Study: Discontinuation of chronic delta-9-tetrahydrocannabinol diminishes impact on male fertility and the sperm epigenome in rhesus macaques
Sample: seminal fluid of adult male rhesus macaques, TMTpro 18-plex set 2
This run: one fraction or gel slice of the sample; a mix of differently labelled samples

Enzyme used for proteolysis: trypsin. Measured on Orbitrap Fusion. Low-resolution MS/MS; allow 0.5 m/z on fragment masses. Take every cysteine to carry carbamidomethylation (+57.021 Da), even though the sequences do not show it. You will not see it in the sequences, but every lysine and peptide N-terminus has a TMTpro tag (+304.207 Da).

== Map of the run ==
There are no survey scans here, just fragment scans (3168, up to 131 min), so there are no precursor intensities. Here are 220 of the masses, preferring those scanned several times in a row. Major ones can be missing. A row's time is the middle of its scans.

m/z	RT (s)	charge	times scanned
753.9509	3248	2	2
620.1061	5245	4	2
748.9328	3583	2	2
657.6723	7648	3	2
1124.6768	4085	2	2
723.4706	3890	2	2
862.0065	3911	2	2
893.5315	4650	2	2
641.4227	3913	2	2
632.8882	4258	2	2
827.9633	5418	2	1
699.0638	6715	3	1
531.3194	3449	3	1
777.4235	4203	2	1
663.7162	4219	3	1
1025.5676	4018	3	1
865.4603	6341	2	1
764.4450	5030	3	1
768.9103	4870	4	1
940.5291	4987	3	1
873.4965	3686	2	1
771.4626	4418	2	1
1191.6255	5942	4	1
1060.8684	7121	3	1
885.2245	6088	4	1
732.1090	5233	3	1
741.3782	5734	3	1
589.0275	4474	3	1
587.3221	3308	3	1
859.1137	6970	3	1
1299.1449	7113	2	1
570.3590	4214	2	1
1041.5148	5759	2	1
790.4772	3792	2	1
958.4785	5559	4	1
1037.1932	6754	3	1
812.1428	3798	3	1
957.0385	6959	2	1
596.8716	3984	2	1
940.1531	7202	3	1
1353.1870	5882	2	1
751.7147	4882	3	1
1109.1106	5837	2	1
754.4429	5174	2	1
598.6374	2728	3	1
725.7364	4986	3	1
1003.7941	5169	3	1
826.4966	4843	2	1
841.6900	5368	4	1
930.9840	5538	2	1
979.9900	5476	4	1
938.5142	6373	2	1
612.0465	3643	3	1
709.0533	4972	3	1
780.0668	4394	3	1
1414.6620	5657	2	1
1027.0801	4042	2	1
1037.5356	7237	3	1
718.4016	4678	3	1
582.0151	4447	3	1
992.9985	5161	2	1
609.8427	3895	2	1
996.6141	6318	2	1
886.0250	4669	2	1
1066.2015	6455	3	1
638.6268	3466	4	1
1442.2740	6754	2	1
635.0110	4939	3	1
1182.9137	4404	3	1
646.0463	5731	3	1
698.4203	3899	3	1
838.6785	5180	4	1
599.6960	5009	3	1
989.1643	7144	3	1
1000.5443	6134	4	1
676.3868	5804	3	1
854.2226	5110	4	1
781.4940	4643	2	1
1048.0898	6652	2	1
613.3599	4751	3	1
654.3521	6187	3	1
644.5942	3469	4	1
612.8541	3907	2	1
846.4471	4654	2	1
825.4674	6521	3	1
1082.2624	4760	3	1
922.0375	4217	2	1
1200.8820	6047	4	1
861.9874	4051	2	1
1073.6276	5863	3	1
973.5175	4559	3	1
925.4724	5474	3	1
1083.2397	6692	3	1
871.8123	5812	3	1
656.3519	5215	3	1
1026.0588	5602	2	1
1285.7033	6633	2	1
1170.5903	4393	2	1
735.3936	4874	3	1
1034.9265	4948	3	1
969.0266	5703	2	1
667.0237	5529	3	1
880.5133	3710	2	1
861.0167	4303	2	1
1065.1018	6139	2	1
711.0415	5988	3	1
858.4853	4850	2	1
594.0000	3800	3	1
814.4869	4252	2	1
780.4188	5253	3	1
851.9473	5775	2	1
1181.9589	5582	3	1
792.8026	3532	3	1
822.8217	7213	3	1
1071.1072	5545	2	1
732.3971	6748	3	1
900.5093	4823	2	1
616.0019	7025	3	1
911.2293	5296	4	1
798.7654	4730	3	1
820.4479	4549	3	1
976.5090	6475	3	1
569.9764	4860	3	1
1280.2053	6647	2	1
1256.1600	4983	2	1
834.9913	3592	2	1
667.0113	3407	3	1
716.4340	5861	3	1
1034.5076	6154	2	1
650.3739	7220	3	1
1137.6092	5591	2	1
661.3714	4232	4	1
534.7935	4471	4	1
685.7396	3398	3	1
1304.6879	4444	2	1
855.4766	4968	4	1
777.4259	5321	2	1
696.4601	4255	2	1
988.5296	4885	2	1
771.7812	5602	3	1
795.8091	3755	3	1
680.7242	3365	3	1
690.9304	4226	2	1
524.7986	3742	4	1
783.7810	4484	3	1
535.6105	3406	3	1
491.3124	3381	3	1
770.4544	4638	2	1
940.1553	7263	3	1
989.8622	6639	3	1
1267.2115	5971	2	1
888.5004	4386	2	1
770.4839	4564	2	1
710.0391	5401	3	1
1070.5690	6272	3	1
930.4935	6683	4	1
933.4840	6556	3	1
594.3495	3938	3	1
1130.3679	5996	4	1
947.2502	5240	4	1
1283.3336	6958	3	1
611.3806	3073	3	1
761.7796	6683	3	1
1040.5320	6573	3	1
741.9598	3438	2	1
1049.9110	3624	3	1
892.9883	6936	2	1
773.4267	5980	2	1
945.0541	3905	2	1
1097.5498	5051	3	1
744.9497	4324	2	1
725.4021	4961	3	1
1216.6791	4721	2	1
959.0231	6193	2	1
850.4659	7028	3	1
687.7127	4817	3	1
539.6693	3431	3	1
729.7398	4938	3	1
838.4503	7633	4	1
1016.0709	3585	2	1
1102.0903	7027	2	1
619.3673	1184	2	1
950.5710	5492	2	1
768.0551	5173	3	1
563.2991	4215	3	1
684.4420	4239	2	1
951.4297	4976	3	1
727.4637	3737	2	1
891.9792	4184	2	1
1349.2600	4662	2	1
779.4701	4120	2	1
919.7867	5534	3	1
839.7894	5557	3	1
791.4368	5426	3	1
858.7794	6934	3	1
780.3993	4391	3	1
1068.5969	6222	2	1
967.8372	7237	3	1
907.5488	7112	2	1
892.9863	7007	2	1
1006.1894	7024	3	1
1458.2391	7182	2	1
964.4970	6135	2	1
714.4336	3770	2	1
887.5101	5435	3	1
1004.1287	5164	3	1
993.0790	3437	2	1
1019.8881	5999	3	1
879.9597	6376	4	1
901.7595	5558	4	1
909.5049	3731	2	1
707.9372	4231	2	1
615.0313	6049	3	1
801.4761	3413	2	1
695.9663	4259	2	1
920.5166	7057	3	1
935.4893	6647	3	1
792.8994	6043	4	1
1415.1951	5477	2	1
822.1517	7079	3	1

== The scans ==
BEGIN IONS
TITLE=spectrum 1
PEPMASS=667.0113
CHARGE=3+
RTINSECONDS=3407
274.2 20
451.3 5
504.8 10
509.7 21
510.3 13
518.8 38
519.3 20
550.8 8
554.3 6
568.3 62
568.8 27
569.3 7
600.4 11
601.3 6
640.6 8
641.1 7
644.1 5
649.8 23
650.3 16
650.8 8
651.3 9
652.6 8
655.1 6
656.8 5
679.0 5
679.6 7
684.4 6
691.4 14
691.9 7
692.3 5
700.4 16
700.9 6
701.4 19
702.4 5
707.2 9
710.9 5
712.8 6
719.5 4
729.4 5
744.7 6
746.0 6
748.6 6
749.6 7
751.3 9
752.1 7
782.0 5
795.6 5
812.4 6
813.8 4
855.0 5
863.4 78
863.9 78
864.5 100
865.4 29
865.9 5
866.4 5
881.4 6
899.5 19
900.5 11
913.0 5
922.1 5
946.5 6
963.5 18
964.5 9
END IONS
Assignments: y2 (274.2) | b7-H2O(2+) (509.7) | b7(2+) (518.8) | y9(2+) (550.8) | b8(2+) (568.3) | y5 (600.4) | y5 M+1 (601.3) | b9(2+) (649.8) | b10-H2O(2+) (691.4) | b10(2+) (700.4) | y6 (701.4) | y6 M+1 (702.4) | b5 (812.4) | b13(2+) (863.4) | y7 (864.5) | y7 M+1 (865.4) | b6 (899.5) | b6 M+1 (900.5) | b14(2+) (913.0) | y8-NH3 (946.5) | y8 (963.5) | y8 M+1 (964.5)
Candidates:
1. GSYSLSHVYTPNDVR, 99%

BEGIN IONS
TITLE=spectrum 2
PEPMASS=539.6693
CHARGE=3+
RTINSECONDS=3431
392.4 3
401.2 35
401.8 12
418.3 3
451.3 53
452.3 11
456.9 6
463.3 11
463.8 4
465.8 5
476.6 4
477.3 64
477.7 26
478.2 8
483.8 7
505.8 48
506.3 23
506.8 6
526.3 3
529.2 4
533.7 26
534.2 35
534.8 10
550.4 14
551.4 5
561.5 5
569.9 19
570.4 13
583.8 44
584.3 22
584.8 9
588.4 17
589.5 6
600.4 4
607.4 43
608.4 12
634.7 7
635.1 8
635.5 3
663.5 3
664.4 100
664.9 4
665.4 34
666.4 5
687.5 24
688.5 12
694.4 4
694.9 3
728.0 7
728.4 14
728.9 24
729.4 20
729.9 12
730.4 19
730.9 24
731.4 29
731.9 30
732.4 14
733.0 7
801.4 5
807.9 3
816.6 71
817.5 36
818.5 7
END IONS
Assignments: y5(2+) (401.2) | b1 (418.3) | y1 (451.3) | y1 M+1 (452.3) | y6(2+) (465.8) | b6(2+) (477.3) | b7(2+) (505.8) | y2 (550.4) | y2 M+1 (551.4) | b3-H2O (570.4) | b9(2+) (583.8) | b3 (588.4) | y9(2+) (600.4) | y3 (607.4) | y3 M+1 (608.4) | y4 (664.4) | b4 (687.5) | b4 M+1 (688.5) | y5 (801.4) | b5 (816.6) | b5 M+1 (817.5)
Candidates:
1. IGLVEHGGVK, 99%

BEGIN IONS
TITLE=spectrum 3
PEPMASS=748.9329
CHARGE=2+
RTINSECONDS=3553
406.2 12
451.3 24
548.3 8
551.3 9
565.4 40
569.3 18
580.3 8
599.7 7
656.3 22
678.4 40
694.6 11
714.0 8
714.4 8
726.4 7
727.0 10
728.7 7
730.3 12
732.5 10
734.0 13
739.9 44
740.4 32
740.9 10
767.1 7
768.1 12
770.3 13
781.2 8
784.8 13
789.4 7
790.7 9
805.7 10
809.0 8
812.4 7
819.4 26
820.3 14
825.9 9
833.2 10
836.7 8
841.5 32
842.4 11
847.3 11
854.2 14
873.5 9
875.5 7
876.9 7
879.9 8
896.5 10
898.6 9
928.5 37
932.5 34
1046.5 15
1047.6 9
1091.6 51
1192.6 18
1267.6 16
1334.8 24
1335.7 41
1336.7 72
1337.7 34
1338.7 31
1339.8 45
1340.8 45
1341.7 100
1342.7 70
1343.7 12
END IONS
Assignments: b1 (406.2) | y1 (451.3) | y2-NH3 (548.3) | b2-H2O (551.3) | y2 (565.4) | b2 (569.3) | b3 (656.3) | y3 (678.4) | precursor-H2O(2+) (739.9) | b4 (819.4) | b4 M+1 (820.3) | y4 (841.5) | y4 M+1 (842.4) | y5 (928.5) | b5 (932.5) | b6 (1046.5) | b6 M+1 (1047.6) | y6 (1091.6)
Candidates:
1. TYSYLNK, 99%

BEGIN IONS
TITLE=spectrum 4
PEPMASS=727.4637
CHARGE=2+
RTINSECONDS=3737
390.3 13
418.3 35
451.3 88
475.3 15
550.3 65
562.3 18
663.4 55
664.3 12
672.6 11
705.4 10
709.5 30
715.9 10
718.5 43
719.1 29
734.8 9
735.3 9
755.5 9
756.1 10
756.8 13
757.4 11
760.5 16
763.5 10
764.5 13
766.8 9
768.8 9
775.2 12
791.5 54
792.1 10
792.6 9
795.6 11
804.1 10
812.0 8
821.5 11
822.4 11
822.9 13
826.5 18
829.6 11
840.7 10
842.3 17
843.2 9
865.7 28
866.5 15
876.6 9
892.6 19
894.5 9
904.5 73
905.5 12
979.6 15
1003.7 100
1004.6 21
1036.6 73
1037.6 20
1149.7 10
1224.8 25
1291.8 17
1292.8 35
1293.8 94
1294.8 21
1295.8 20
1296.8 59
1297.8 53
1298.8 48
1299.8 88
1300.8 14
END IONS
Assignments: a1 (390.3) | b1 (418.3) | y1 (451.3) | b2 (475.3) | y2 (550.3) | b3 (562.3) | y3 or b4 (663.4) | precursor-H2O(2+) (718.5) | a5 (763.5) | y4 or b5 (791.5) | a6 (876.6) | y5 (892.6) | b6 (904.5) | b6 M+1 (905.5) | y6 (979.6) | b7 (1003.7) | b7 M+1 (1004.6) | y7 (1036.6) | y7 M+1 (1037.6)
Candidates:
1. LGSTQIVK, 99%

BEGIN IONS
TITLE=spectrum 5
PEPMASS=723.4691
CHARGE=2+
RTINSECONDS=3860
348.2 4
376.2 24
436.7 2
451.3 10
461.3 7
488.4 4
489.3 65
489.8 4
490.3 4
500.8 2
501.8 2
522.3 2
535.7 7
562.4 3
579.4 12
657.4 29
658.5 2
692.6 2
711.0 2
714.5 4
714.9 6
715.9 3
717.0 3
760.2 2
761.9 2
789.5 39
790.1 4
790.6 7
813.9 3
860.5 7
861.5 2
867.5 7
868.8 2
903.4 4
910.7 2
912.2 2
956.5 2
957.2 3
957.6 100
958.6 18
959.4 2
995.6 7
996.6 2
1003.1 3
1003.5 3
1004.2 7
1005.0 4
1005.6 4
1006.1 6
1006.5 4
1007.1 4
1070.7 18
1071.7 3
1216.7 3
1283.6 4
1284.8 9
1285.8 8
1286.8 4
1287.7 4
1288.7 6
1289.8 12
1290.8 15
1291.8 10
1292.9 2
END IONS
Assignments: a1 (348.2) | b1 (376.2) | y1 (451.3) | a2 (461.3) | b2 (489.3) | y2-NH3 (562.4) | y2 (579.4) | b4 (657.4) | b4 M+1 (658.5) | y3 (692.6) | precursor-H2O(2+) (714.5) | y4 (789.5) | y5 (860.5) | y5 M+1 (861.5) | b6 (867.5) | y6 (957.6) | y6 M+1 (958.6) | b7 (995.6) | b7 M+1 (996.6) | y7 (1070.7) | y7 M+1 (1071.7)
Candidates:
1. ALPAPIQK, 99%

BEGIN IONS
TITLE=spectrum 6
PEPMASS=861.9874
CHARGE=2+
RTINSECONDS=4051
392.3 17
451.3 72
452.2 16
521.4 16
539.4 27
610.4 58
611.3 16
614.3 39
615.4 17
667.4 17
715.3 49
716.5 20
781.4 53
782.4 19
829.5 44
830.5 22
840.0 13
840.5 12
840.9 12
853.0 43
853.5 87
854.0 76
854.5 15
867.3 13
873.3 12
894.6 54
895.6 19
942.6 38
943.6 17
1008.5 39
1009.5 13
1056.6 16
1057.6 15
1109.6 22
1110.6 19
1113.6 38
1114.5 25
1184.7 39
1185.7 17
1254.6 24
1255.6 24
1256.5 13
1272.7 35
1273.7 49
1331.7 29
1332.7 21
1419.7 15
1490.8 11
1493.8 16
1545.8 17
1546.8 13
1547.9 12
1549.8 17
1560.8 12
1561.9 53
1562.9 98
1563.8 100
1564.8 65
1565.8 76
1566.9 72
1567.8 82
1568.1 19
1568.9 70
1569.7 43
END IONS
Assignments: b1 (392.3) | y1 (451.3) | y1 M+1 (452.2) | b2-H2O (521.4) | b2 (539.4) | b3 (610.4) | b3 M+1 (611.3) | y2 (614.3) | y2 M+1 (615.4) | b4 (667.4) | y3 (715.3) | y3 M+1 (716.5) | b5 (781.4) | b5 M+1 (782.4) | y4 (829.5) | y4 M+1 (830.5) | precursor-H2O(2+) (853.0) | b6 (894.6) | b6 M+1 (895.6) | y5 (942.6) | y5 M+1 (943.6) | b7 (1008.5) | b7 M+1 (1009.5) | y6 (1056.6) | b8 (1109.6) | b8 M+1 (1110.6) | y7 (1113.6) | y7 M+1 (1114.5) | y8 (1184.7) | y8 M+1 (1185.7) | b9-H2O (1254.6) | b9-NH3 (1255.6) | b9-NH3 M+1 (1256.5) | b9 (1272.7) | y9 (1331.7) | y9 M+1 (1332.7)
Candidates:
1. SFAGNLNTYK, 99%

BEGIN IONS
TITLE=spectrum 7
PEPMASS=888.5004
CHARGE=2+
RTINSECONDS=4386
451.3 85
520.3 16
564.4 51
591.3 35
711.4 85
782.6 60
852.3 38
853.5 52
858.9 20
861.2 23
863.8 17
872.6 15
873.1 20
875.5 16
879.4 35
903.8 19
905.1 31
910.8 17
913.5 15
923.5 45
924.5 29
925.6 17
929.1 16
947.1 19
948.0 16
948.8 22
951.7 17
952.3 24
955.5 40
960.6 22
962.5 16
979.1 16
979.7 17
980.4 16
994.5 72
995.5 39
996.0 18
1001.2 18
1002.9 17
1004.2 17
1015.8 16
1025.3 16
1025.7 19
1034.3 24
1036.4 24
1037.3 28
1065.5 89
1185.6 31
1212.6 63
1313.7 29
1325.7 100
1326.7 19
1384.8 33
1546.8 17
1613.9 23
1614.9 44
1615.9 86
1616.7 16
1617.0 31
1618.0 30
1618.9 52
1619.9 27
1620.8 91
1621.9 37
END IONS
Assignments: y1 (451.3) | b3 (520.3) | y2 (564.4) | b4 (591.3) | y3 (711.4) | y4 (782.6) | b6 (852.3) | y5 (853.5) | precursor-H2O(2+) (879.4) | b7 (923.5) | b8 (994.5) | b8 M+1 (995.5) | y7 (1025.7) | b9 (1065.5) | y8 (1185.6) | b10 (1212.6) | y10 (1313.7) | b11 (1325.7) | b11 M+1 (1326.7) | y11 (1384.8)
Candidates:
1. SAGACTAAAFLK, 99%

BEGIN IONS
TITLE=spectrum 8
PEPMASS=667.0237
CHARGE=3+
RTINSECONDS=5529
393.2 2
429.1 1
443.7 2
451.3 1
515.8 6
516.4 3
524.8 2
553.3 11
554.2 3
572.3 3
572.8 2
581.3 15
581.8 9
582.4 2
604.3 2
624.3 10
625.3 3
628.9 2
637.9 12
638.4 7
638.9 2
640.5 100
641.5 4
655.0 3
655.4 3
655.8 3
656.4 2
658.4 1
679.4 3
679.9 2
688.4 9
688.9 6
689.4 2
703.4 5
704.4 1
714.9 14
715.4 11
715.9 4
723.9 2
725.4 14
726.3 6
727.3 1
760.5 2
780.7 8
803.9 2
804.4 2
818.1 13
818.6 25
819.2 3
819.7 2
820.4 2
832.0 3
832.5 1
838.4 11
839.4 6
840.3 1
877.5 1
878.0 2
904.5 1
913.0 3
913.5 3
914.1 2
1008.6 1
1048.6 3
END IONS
Assignments: y3 (393.2) | b9-H2O(2+) (515.8) | b9(2+) (524.8) | y4 (553.3) | y4 M+1 (554.2) | b10-H2O(2+) (572.3) | b10(2+) (581.3) | y5 (624.3) | y5 M+1 (625.3) | b11-H2O(2+) (628.9) | b11(2+) (637.9) | b12-H2O(2+) (679.4) | b12(2+) (688.4) | b4 (703.4) | b4 M+1 (704.4) | b13-H2O(2+) (714.9) | y6 (725.4) | y6 M+1 (726.3) | y7 (838.4) | y7 M+1 (839.4) | b16(2+) (913.0) | y9 (1008.6) | b9 (1048.6)
Candidates:
1. ALDVGSGSGILTACFAR, 99%

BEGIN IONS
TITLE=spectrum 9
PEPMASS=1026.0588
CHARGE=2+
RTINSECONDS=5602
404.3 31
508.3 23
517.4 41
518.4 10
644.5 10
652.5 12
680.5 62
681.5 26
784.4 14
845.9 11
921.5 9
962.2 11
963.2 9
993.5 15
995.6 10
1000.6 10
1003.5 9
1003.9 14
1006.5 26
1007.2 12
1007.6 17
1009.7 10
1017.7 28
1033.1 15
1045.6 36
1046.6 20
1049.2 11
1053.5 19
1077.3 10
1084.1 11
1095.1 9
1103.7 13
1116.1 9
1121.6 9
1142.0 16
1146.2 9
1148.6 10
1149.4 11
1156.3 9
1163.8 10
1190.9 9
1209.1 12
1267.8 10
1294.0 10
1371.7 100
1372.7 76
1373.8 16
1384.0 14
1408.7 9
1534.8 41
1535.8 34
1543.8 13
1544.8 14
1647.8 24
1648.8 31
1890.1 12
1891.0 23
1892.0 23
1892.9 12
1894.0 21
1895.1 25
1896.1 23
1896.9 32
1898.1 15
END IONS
Assignments: b1 (404.3) | y2 (508.3) | b2 (517.4) | b2 M+1 (518.4) | a3 (652.5) | b3 (680.5) | b3 M+1 (681.5) | y4 (784.4) | b6 (1006.5) | y6 (1045.6) | y6 M+1 (1046.6) | b8 (1267.8) | y9 (1371.7) | y9 M+1 (1372.7) | y10 (1534.8) | y10 M+1 (1535.8) | b10 (1543.8) | b10 M+1 (1544.8) | y11 (1647.8)
Candidates:
1. VLYPNDNFFEGK, 99%

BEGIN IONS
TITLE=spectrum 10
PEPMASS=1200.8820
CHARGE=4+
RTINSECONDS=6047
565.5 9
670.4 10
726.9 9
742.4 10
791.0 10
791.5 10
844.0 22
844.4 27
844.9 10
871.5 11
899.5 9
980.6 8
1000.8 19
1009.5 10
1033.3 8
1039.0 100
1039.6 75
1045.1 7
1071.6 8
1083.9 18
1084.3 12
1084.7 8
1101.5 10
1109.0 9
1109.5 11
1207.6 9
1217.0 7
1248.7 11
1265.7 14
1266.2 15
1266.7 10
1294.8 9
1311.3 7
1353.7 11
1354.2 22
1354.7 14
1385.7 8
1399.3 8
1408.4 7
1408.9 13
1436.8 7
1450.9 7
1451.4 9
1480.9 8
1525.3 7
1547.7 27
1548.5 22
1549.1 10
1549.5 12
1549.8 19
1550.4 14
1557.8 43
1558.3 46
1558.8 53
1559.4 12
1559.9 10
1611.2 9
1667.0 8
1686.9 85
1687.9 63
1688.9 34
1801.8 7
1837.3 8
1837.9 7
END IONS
Assignments: b4(2+) (565.5) | b6(2+) (670.4) | b7(2+) (726.9) | y3 (742.4) | b8(2+) or y17(3+) (791.0) | y11(2+) (844.0) | y4 (871.5) | b11(2+) (980.6) | b21(3+) or y5 (1000.8) | b12(2+) (1009.5) | b22(3+) (1039.0) | b23(3+) (1071.6) | y6 (1101.5) | b14(2+) (1109.5) | y7 (1248.7) | b17(2+) (1266.2) | b31(3+) (1408.4) | b32(3+) (1450.9) | b22-H2O(2+) (1549.1) | b22(2+) (1558.3) | y25(2+) (1611.2) | y11 (1686.9) | y11 M+1 (1687.9) | y12 (1801.8)
Candidates:
1. TYQKPIIQSEYGAETIVGFHQDPPLMFTEEYQK, 99%

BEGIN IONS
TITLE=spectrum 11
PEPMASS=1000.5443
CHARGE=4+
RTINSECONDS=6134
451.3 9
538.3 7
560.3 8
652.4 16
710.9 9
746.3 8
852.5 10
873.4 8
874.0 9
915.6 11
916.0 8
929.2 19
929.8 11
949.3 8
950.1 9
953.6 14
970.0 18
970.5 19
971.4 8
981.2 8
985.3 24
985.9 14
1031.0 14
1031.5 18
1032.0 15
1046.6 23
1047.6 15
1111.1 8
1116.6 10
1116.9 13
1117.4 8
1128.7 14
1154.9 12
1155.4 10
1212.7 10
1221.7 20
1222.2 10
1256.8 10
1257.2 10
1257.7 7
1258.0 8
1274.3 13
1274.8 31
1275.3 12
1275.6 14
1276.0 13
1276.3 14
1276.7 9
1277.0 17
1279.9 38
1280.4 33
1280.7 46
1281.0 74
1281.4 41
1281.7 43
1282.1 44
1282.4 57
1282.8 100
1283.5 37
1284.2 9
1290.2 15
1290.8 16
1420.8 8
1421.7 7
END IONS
Assignments: y1 (451.3) | y2 (538.3) | y3 (652.4) | b10(2+) (710.9) | y5 (852.5) | b13(2+) (873.4) | y6 (953.6) | y15(2+) (970.0) | y24(3+) (985.3) | b16(2+) (1031.5) | b7 (1046.6) | b7 M+1 (1047.6) | b28(3+) (1116.9) | b29(3+) (1154.9) | y9 (1212.7) | b20(2+) (1281.0) | y21(2+) (1290.2) | b10 (1420.8)
Candidates:
1. GIEILTDMSRPVELSDRETLLNSATTSLNSK, 90%

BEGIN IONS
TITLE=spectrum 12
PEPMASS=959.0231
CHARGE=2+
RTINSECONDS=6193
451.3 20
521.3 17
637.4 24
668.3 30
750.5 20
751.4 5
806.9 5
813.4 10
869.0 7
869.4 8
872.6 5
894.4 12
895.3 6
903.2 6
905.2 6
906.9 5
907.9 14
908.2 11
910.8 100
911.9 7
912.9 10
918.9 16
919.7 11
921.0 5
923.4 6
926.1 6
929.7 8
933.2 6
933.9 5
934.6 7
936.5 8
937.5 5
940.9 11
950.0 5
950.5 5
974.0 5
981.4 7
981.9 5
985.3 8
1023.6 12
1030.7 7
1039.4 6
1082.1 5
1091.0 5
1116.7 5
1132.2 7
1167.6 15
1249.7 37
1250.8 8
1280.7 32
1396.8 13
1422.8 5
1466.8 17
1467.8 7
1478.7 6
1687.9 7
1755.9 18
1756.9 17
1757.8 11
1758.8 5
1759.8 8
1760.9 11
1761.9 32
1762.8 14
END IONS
Assignments: y1 (451.3) | b2 (521.3) | y2 (637.4) | b3 (668.3) | y3 (750.5) | y3 M+1 (751.4) | b5 (894.4) | b5 M+1 (895.3) | y4 (936.5) | y4 M+1 (937.5) | precursor-H2O(2+) (950.0) | b6 (981.4) | y5 (1023.6) | b7 (1167.6) | y7 (1249.7) | y7 M+1 (1250.8) | b8 (1280.7) | y8 (1396.8) | b9 (1466.8) | b9 M+1 (1467.8)
Candidates:
1. SEFPESWLWK, 99%

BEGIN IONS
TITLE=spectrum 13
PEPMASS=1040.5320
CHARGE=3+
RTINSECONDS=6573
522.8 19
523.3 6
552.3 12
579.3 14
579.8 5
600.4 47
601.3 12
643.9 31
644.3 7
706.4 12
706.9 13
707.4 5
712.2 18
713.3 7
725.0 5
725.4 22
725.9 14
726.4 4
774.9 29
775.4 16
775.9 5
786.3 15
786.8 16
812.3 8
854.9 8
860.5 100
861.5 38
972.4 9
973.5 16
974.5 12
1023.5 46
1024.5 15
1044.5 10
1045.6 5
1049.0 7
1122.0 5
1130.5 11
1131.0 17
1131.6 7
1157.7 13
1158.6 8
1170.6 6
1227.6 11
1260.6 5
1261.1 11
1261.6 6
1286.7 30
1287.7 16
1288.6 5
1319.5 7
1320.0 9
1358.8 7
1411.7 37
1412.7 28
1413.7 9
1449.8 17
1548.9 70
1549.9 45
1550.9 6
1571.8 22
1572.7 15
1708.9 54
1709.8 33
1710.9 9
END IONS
Assignments: b7(2+) (522.8) | b8(2+) (579.3) | y5 (600.4) | y5 M+1 (601.3) | b9(2+) (643.9) | y12(2+) (706.4) | b10(2+) (725.4) | b11(2+) (774.9) | y13(2+) (786.8) | b12(2+) (854.9) | y7 (860.5) | y7 M+1 (861.5) | b6 (973.5) | b6 M+1 (974.5) | y8 (1023.5) | y8 M+1 (1024.5) | b7 (1044.5) | b7 M+1 (1045.6) | b16(2+) (1049.0) | b17(2+) (1131.0) | b8 (1157.7) | b8 M+1 (1158.6) | y9 (1170.6) | y10 (1227.6) | b19(2+) (1261.1) | b9 (1286.7) | b9 M+1 (1287.7) | b21(2+) (1358.8) | y12 (1411.7) | y12 M+1 (1412.7) | b10 (1449.8) | b11 (1548.9) | b11 M+1 (1549.9) | y13 (1571.8) | y13 M+1 (1572.7) | b12 (1708.9) | b12 M+1 (1709.8)
Candidates:
1. LLQEGQALEYVCPSGFYPYPVQTR, 99%

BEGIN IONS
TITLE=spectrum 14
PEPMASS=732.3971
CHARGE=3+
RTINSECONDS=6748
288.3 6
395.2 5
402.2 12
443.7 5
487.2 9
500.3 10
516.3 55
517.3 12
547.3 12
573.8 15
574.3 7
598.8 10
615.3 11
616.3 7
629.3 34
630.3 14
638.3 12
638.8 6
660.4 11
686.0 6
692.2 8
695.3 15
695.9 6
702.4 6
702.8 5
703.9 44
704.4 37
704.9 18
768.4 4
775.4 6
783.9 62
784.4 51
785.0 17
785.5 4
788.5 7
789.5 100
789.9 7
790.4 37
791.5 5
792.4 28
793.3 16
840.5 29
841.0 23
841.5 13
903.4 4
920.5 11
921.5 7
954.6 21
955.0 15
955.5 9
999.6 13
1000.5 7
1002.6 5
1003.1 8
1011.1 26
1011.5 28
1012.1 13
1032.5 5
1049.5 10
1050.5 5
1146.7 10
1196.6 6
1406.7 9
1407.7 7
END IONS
Assignments: y2 (288.3) | b4(2+) (395.2) | y3 (402.2) | b6(2+) (500.3) | y4 (516.3) | y4 M+1 (517.3) | b2 (547.3) | b7(2+) (573.8) | y9(2+) (598.8) | y5 (629.3) | y5 M+1 (630.3) | b8(2+) (638.3) | b3 (660.4) | y11-NH3(2+) or y11-H2O(2+) (695.3) | b9(2+) (702.4) | y11(2+) (703.9) | y12(2+) (768.4) | b10(2+) (783.9) | b4 (789.5) | y6 (792.4) | y6 M+1 (793.3) | b11(2+) (840.5) | y7 (920.5) | y7 M+1 (921.5) | b13(2+) (954.6) | b6 (999.6) | b6 M+1 (1000.5) | b14(2+) (1011.1) | y8-NH3 (1032.5) | y8 (1049.5) | y8 M+1 (1050.5) | b7 (1146.7) | y9 (1196.6) | y11 (1406.7) | y11 M+1 (1407.7)
Candidates:
1. QNLEPLFEQYINNLR, 99%

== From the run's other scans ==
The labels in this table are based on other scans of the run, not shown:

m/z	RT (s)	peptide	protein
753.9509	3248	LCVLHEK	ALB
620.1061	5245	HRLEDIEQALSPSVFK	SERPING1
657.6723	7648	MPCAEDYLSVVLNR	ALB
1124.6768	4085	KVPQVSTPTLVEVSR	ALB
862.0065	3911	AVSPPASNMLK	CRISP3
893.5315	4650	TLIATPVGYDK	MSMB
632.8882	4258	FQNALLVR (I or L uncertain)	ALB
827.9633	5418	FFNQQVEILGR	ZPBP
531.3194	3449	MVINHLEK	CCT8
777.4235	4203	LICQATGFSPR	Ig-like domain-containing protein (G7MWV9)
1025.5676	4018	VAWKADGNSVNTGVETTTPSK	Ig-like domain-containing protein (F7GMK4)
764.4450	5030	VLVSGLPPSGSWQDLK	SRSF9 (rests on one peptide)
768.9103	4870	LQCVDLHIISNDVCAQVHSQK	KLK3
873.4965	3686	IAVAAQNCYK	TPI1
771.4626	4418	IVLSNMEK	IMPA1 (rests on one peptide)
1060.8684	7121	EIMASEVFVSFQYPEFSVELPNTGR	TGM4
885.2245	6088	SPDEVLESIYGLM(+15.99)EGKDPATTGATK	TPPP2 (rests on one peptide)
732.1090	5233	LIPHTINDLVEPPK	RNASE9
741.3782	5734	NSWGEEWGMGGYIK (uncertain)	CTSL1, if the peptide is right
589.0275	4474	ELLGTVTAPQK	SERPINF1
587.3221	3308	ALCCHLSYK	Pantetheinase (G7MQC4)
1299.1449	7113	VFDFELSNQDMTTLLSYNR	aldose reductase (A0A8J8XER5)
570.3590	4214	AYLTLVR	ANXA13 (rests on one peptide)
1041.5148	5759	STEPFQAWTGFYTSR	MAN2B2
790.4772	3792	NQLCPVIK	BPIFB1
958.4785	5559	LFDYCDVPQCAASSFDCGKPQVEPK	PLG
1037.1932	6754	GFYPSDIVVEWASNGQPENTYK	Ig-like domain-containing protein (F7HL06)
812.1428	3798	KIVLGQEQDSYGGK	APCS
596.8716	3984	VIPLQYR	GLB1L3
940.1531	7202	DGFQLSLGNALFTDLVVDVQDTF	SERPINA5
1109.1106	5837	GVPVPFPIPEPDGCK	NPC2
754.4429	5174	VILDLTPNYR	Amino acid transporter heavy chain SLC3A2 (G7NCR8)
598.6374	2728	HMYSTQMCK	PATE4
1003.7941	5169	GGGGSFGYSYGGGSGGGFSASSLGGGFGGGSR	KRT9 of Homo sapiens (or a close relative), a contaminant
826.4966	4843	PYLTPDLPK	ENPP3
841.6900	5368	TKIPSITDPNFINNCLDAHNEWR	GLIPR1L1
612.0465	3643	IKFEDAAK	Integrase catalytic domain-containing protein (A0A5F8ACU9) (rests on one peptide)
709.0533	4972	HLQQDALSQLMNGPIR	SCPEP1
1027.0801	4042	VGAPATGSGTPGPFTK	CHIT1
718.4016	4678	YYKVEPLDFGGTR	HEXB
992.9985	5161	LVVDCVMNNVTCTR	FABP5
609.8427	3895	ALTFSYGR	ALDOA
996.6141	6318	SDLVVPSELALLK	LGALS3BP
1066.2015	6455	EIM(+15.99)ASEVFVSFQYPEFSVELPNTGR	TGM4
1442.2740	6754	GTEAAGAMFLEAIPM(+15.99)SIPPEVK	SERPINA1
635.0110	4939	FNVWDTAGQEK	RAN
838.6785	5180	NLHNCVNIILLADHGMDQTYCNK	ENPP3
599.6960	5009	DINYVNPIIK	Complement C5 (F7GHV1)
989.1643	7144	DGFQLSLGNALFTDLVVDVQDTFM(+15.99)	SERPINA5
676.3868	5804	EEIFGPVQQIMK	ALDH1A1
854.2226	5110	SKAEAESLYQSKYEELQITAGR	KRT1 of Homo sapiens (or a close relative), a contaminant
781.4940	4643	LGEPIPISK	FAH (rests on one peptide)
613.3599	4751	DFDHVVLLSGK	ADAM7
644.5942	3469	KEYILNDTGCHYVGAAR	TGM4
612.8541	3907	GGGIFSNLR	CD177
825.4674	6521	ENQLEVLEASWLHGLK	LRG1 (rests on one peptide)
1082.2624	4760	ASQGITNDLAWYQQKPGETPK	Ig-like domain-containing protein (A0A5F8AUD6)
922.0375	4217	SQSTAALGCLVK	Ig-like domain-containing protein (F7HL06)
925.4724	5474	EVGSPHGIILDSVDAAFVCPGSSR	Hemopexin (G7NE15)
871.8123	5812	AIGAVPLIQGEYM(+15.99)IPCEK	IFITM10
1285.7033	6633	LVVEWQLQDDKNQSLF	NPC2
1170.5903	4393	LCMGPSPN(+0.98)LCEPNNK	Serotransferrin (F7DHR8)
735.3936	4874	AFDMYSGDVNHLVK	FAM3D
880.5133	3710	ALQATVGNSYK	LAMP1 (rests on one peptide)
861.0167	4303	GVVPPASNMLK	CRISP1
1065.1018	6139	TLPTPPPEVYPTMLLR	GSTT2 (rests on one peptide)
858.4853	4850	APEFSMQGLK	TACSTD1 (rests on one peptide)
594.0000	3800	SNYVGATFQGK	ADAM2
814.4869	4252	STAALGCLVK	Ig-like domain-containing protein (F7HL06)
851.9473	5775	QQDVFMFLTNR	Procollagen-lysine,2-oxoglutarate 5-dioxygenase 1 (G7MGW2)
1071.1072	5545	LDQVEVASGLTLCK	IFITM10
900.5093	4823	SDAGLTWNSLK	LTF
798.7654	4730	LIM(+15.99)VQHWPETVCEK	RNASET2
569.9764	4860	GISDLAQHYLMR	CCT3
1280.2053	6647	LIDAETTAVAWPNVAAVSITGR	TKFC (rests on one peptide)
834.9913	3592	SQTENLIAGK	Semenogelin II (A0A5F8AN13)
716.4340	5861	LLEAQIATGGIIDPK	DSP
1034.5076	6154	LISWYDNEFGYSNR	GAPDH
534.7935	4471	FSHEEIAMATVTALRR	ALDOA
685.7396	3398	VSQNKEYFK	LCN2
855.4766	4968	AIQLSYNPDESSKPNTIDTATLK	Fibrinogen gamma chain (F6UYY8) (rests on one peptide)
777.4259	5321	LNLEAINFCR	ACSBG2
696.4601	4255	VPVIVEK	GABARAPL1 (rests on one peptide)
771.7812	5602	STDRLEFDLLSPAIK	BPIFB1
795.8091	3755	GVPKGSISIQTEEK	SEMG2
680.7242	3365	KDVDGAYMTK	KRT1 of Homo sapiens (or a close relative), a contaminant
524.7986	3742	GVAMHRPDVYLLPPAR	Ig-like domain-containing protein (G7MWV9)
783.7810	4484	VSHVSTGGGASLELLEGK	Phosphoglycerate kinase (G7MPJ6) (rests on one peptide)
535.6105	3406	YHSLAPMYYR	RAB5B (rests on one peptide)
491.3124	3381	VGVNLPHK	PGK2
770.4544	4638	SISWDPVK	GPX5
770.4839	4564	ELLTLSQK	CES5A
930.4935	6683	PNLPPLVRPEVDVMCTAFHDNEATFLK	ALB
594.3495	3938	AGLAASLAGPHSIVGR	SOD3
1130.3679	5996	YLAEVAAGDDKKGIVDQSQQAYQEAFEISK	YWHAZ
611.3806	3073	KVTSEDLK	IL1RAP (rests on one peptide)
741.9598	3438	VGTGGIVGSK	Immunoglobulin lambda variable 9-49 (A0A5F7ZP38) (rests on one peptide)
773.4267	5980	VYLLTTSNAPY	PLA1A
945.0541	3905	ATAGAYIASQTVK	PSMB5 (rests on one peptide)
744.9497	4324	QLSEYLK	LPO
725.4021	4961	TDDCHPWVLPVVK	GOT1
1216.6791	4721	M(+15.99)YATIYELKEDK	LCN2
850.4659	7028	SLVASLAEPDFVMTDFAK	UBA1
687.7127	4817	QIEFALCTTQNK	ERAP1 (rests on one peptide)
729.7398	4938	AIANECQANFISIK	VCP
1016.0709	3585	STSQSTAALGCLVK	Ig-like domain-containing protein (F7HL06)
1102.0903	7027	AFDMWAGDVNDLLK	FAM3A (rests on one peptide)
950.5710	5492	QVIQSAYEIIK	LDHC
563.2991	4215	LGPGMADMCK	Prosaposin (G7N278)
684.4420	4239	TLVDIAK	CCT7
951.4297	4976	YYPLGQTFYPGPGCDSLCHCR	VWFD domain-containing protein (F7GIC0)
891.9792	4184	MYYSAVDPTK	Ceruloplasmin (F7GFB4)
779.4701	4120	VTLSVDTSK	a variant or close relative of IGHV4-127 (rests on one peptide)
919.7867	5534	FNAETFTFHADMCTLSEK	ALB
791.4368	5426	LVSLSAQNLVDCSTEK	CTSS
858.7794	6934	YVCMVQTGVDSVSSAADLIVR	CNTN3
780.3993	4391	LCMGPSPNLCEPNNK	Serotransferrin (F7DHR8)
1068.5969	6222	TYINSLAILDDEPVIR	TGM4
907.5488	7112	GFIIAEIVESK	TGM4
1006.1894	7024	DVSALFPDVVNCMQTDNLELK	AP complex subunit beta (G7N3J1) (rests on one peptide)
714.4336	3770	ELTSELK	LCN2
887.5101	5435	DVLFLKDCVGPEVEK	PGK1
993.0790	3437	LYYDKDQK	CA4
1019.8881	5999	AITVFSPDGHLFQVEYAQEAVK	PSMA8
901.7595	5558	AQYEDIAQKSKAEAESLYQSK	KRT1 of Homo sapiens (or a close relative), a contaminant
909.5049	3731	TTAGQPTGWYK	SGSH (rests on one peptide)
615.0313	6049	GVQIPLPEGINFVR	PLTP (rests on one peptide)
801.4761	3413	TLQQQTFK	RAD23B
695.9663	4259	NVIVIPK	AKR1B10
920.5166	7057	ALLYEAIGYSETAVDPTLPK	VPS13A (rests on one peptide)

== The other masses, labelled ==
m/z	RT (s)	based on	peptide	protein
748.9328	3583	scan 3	TYSYLNK	NPC2
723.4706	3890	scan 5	ALPAPIQK	a variant or close relative of Ig-like domain-containing protein (F7HL06)
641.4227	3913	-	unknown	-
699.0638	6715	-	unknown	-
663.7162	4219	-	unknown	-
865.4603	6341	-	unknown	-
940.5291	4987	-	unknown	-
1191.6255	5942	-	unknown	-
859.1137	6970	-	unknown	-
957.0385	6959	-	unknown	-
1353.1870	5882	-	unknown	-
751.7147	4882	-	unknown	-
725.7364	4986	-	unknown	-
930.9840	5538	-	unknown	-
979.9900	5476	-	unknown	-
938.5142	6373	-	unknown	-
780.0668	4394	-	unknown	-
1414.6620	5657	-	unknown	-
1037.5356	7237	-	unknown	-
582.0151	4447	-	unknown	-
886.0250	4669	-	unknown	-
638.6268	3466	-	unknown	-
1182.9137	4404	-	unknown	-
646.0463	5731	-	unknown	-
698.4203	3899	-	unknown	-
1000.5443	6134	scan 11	GIEILTDMSRPVELSDRETLLNSATTSLNSK	T-complex protein 1 subunit delta (G7NA55)
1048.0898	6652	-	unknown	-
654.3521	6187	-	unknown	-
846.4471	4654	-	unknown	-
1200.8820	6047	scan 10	TYQKPIIQSEYGAETIVGFHQDPPLMFTEEYQK	GUSB
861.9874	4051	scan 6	SFAGNLNTYK	PFKP
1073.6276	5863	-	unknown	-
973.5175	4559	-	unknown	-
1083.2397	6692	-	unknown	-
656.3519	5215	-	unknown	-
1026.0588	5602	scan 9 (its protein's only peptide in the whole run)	VLYPNDNFFEGK	PYGB (rests on one peptide)
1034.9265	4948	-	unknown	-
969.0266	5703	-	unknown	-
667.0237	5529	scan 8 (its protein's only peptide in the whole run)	ALDVGSGSGILTACFAR	PCMT1 (rests on one peptide)
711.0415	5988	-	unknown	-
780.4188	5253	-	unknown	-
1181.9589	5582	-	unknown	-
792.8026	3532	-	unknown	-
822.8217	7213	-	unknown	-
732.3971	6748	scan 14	QNLEPLFEQYINNLR	KRT5 (or a close relative)
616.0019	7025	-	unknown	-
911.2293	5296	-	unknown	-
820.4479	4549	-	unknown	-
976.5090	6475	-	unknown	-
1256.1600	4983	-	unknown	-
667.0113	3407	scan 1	GSYSLSHVYTPNDVR	HEXB
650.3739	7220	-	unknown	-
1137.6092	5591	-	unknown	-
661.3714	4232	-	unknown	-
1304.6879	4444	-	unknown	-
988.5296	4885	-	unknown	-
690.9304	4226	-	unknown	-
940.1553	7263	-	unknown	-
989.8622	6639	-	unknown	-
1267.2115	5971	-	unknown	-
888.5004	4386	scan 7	SAGACTAAAFLK	LAP3
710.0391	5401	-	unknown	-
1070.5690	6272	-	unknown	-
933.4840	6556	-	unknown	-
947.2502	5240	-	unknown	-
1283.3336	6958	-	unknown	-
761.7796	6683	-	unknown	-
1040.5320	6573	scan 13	LLQEGQALEYVCPSGFYPYPVQTR	Complement C2 (F6YJW2)
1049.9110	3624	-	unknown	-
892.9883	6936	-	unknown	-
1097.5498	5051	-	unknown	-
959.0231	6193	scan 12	SEFPESWLWK	Complement C3 (H9EXI6)
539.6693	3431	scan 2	IGLVEHGGVK	PLA1A
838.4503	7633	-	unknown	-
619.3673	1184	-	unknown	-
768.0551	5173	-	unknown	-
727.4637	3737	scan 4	LGSTQIVK	BPIFB1
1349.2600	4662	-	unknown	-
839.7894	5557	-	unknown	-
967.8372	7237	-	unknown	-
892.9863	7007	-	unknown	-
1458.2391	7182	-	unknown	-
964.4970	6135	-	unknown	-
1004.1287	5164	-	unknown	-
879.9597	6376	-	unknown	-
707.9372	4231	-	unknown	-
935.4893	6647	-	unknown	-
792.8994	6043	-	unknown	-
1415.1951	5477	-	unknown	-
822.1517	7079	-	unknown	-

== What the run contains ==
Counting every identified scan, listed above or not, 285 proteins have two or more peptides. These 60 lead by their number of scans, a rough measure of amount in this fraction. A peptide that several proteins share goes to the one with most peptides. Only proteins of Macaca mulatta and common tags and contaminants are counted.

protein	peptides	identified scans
Albumin (ALB, Q28522)	47	185
Protein-glutamine gamma-glutamyltransferase 4 (TGM4, A0A5F8AHV0)	44	168
Semenogelin II (A0A5F8AN13)	28	50
Semenogelin-2 (SEMG2, Q95196)	18	42
Ig-like domain-containing protein (F7HL06)	17	39
WAP four-disulfide core domain protein 5 (SLPI, A0A5F7ZQ54)	9	34
Serpin family A member 5 (SERPINA5, A0A5F8AF89)	20	32
Lactotransferrin (LTF, F7BYZ5)	20	24
Complement C3 (C3, H9EXI6)	20	22
Phosphoglycerate mutase (PGAM2, G7MLE5)	9	22
Lipocalin 2 (LCN2, H9H4D4)	15	21
Prostate-specific antigen (KLK3, P33619)	12	15
Plasma protease C1 inhibitor (SERPING1, F7F4G6)	9	15
phosphopyruvate hydratase (ENO1, A0A5F8A477)	8	15
Keratin, type II cytoskeletal 1 (KRT1, P04264, Homo sapiens), a common contaminant	13	14
Serotransferrin (TF, F7DHR8)	11	14
Phosphoglycerate kinase (PGK2, F7H0D2)	10	14
Glutathione peroxidase (GPX5, F6Q074)	6	14
Complement factor H (CFH, H9H3P6)	13	13
Complement component C7 (C7, A0A1D5Q0A8)	12	13
Extracellular matrix protein 1 (ECM1, A0A5K1UPK1)	12	13
Beta-microseminoprotein (MSMB, P25142)	8	13
Prostaglandin-H2 D-isomerase (PTGDS, F7EEW0)	8	13
Glutathione hydrolase (LOC700936, A0A5F7ZVA7)	10	12
Ectonucleotide pyrophosphatase/phosphodiesterase family member 3 (ENPP3, F6TH66)	9	12
NPC intracellular cholesterol transporter 2 (NPC2, I0FNJ1)	8	12
Keratin, type I cytoskeletal 10 (KRT10, P13645, Homo sapiens), a common contaminant	9	11
Alpha-1-antitrypsin (SERPINA1, F6U0C8)	6	11
Fructose-bisphosphate aldolase (ALDOA, F6SYK0)	6	11
BPI fold containing family B member 2 (BPIFB2, A0A5F7Z812)	5	11
Putative: complement C4-A isoform 1 (C4A, H9FF97)	10	10
Lymphocyte cytosolic protein 1 (LCP1, F7HQU5)	9	10
Hemopexin (EGK_06541, G7NE15)	9	10
Lysozyme C (LYZ, P30201)	5	10
Aldose 1-epimerase (GALM, F7GQT3)	5	10
Heat shock 70 kDa protein 1-like (HSPA1L, F7CZ86)	8	9
FAM3 metabolism regulating signaling molecule D (FAM3D, A0A5F7ZB60)	6	9
BPI fold-containing family B member 1 (BPIFB1, A0A5F8A3R2)	8	8
Carboxylic ester hydrolase (CES5A, F7AIM4)	7	8
Glucose-6-phosphate isomerase (GPI, A0A1D5Q5F5)	7	8
acid phosphatase (ACP3, F7FVP6)	7	8
Ig-like domain-containing protein (H9H2V9)	7	8
Ribonuclease T2 (RNASET2, F7ASF6)	7	8
14-3-3 protein zeta/delta (YWHAZ, F7HBD4)	7	8
Epididymal sperm-binding protein 1 (ELSPBP1, D1YSI4)	7	8
Thrombospondin-1 (THBS1, F6WIY2)	6	8
Cystatin E/M (CST6, A0A5F8AIP9)	5	8
Cation-independent mannose-6-phosphate receptor (IGF2R, F6RDI1)	7	7
Polymeric immunoglobulin receptor (PIGR, F6WY82)	7	7
Prosaposin (EGK_19750, G7N278)	7	7
Vitamin D-binding protein (GC, F6WR51)	7	7
Clusterin (CLU, A0A5F7ZJ02)	7	7
L-lactate dehydrogenase (LDHC, F6R1L3)	7	7
Inactive ribonuclease-like protein 9 (RNASE9, Q7YRH3)	6	7
Dipeptidyl peptidase 4 (DPP4, F6VRB0)	6	7
Ig-like domain-containing protein (F7GMK4)	6	7
Cystatin-C (CST3, O19092)	5	7
Serpin family F member 1 (SERPINF1, F6ZGR2)	4	7
Folate receptor alpha (FOLR1, F7BP60)	4	7
Sorbitol dehydrogenase (SORD, F6XVN0)	3	7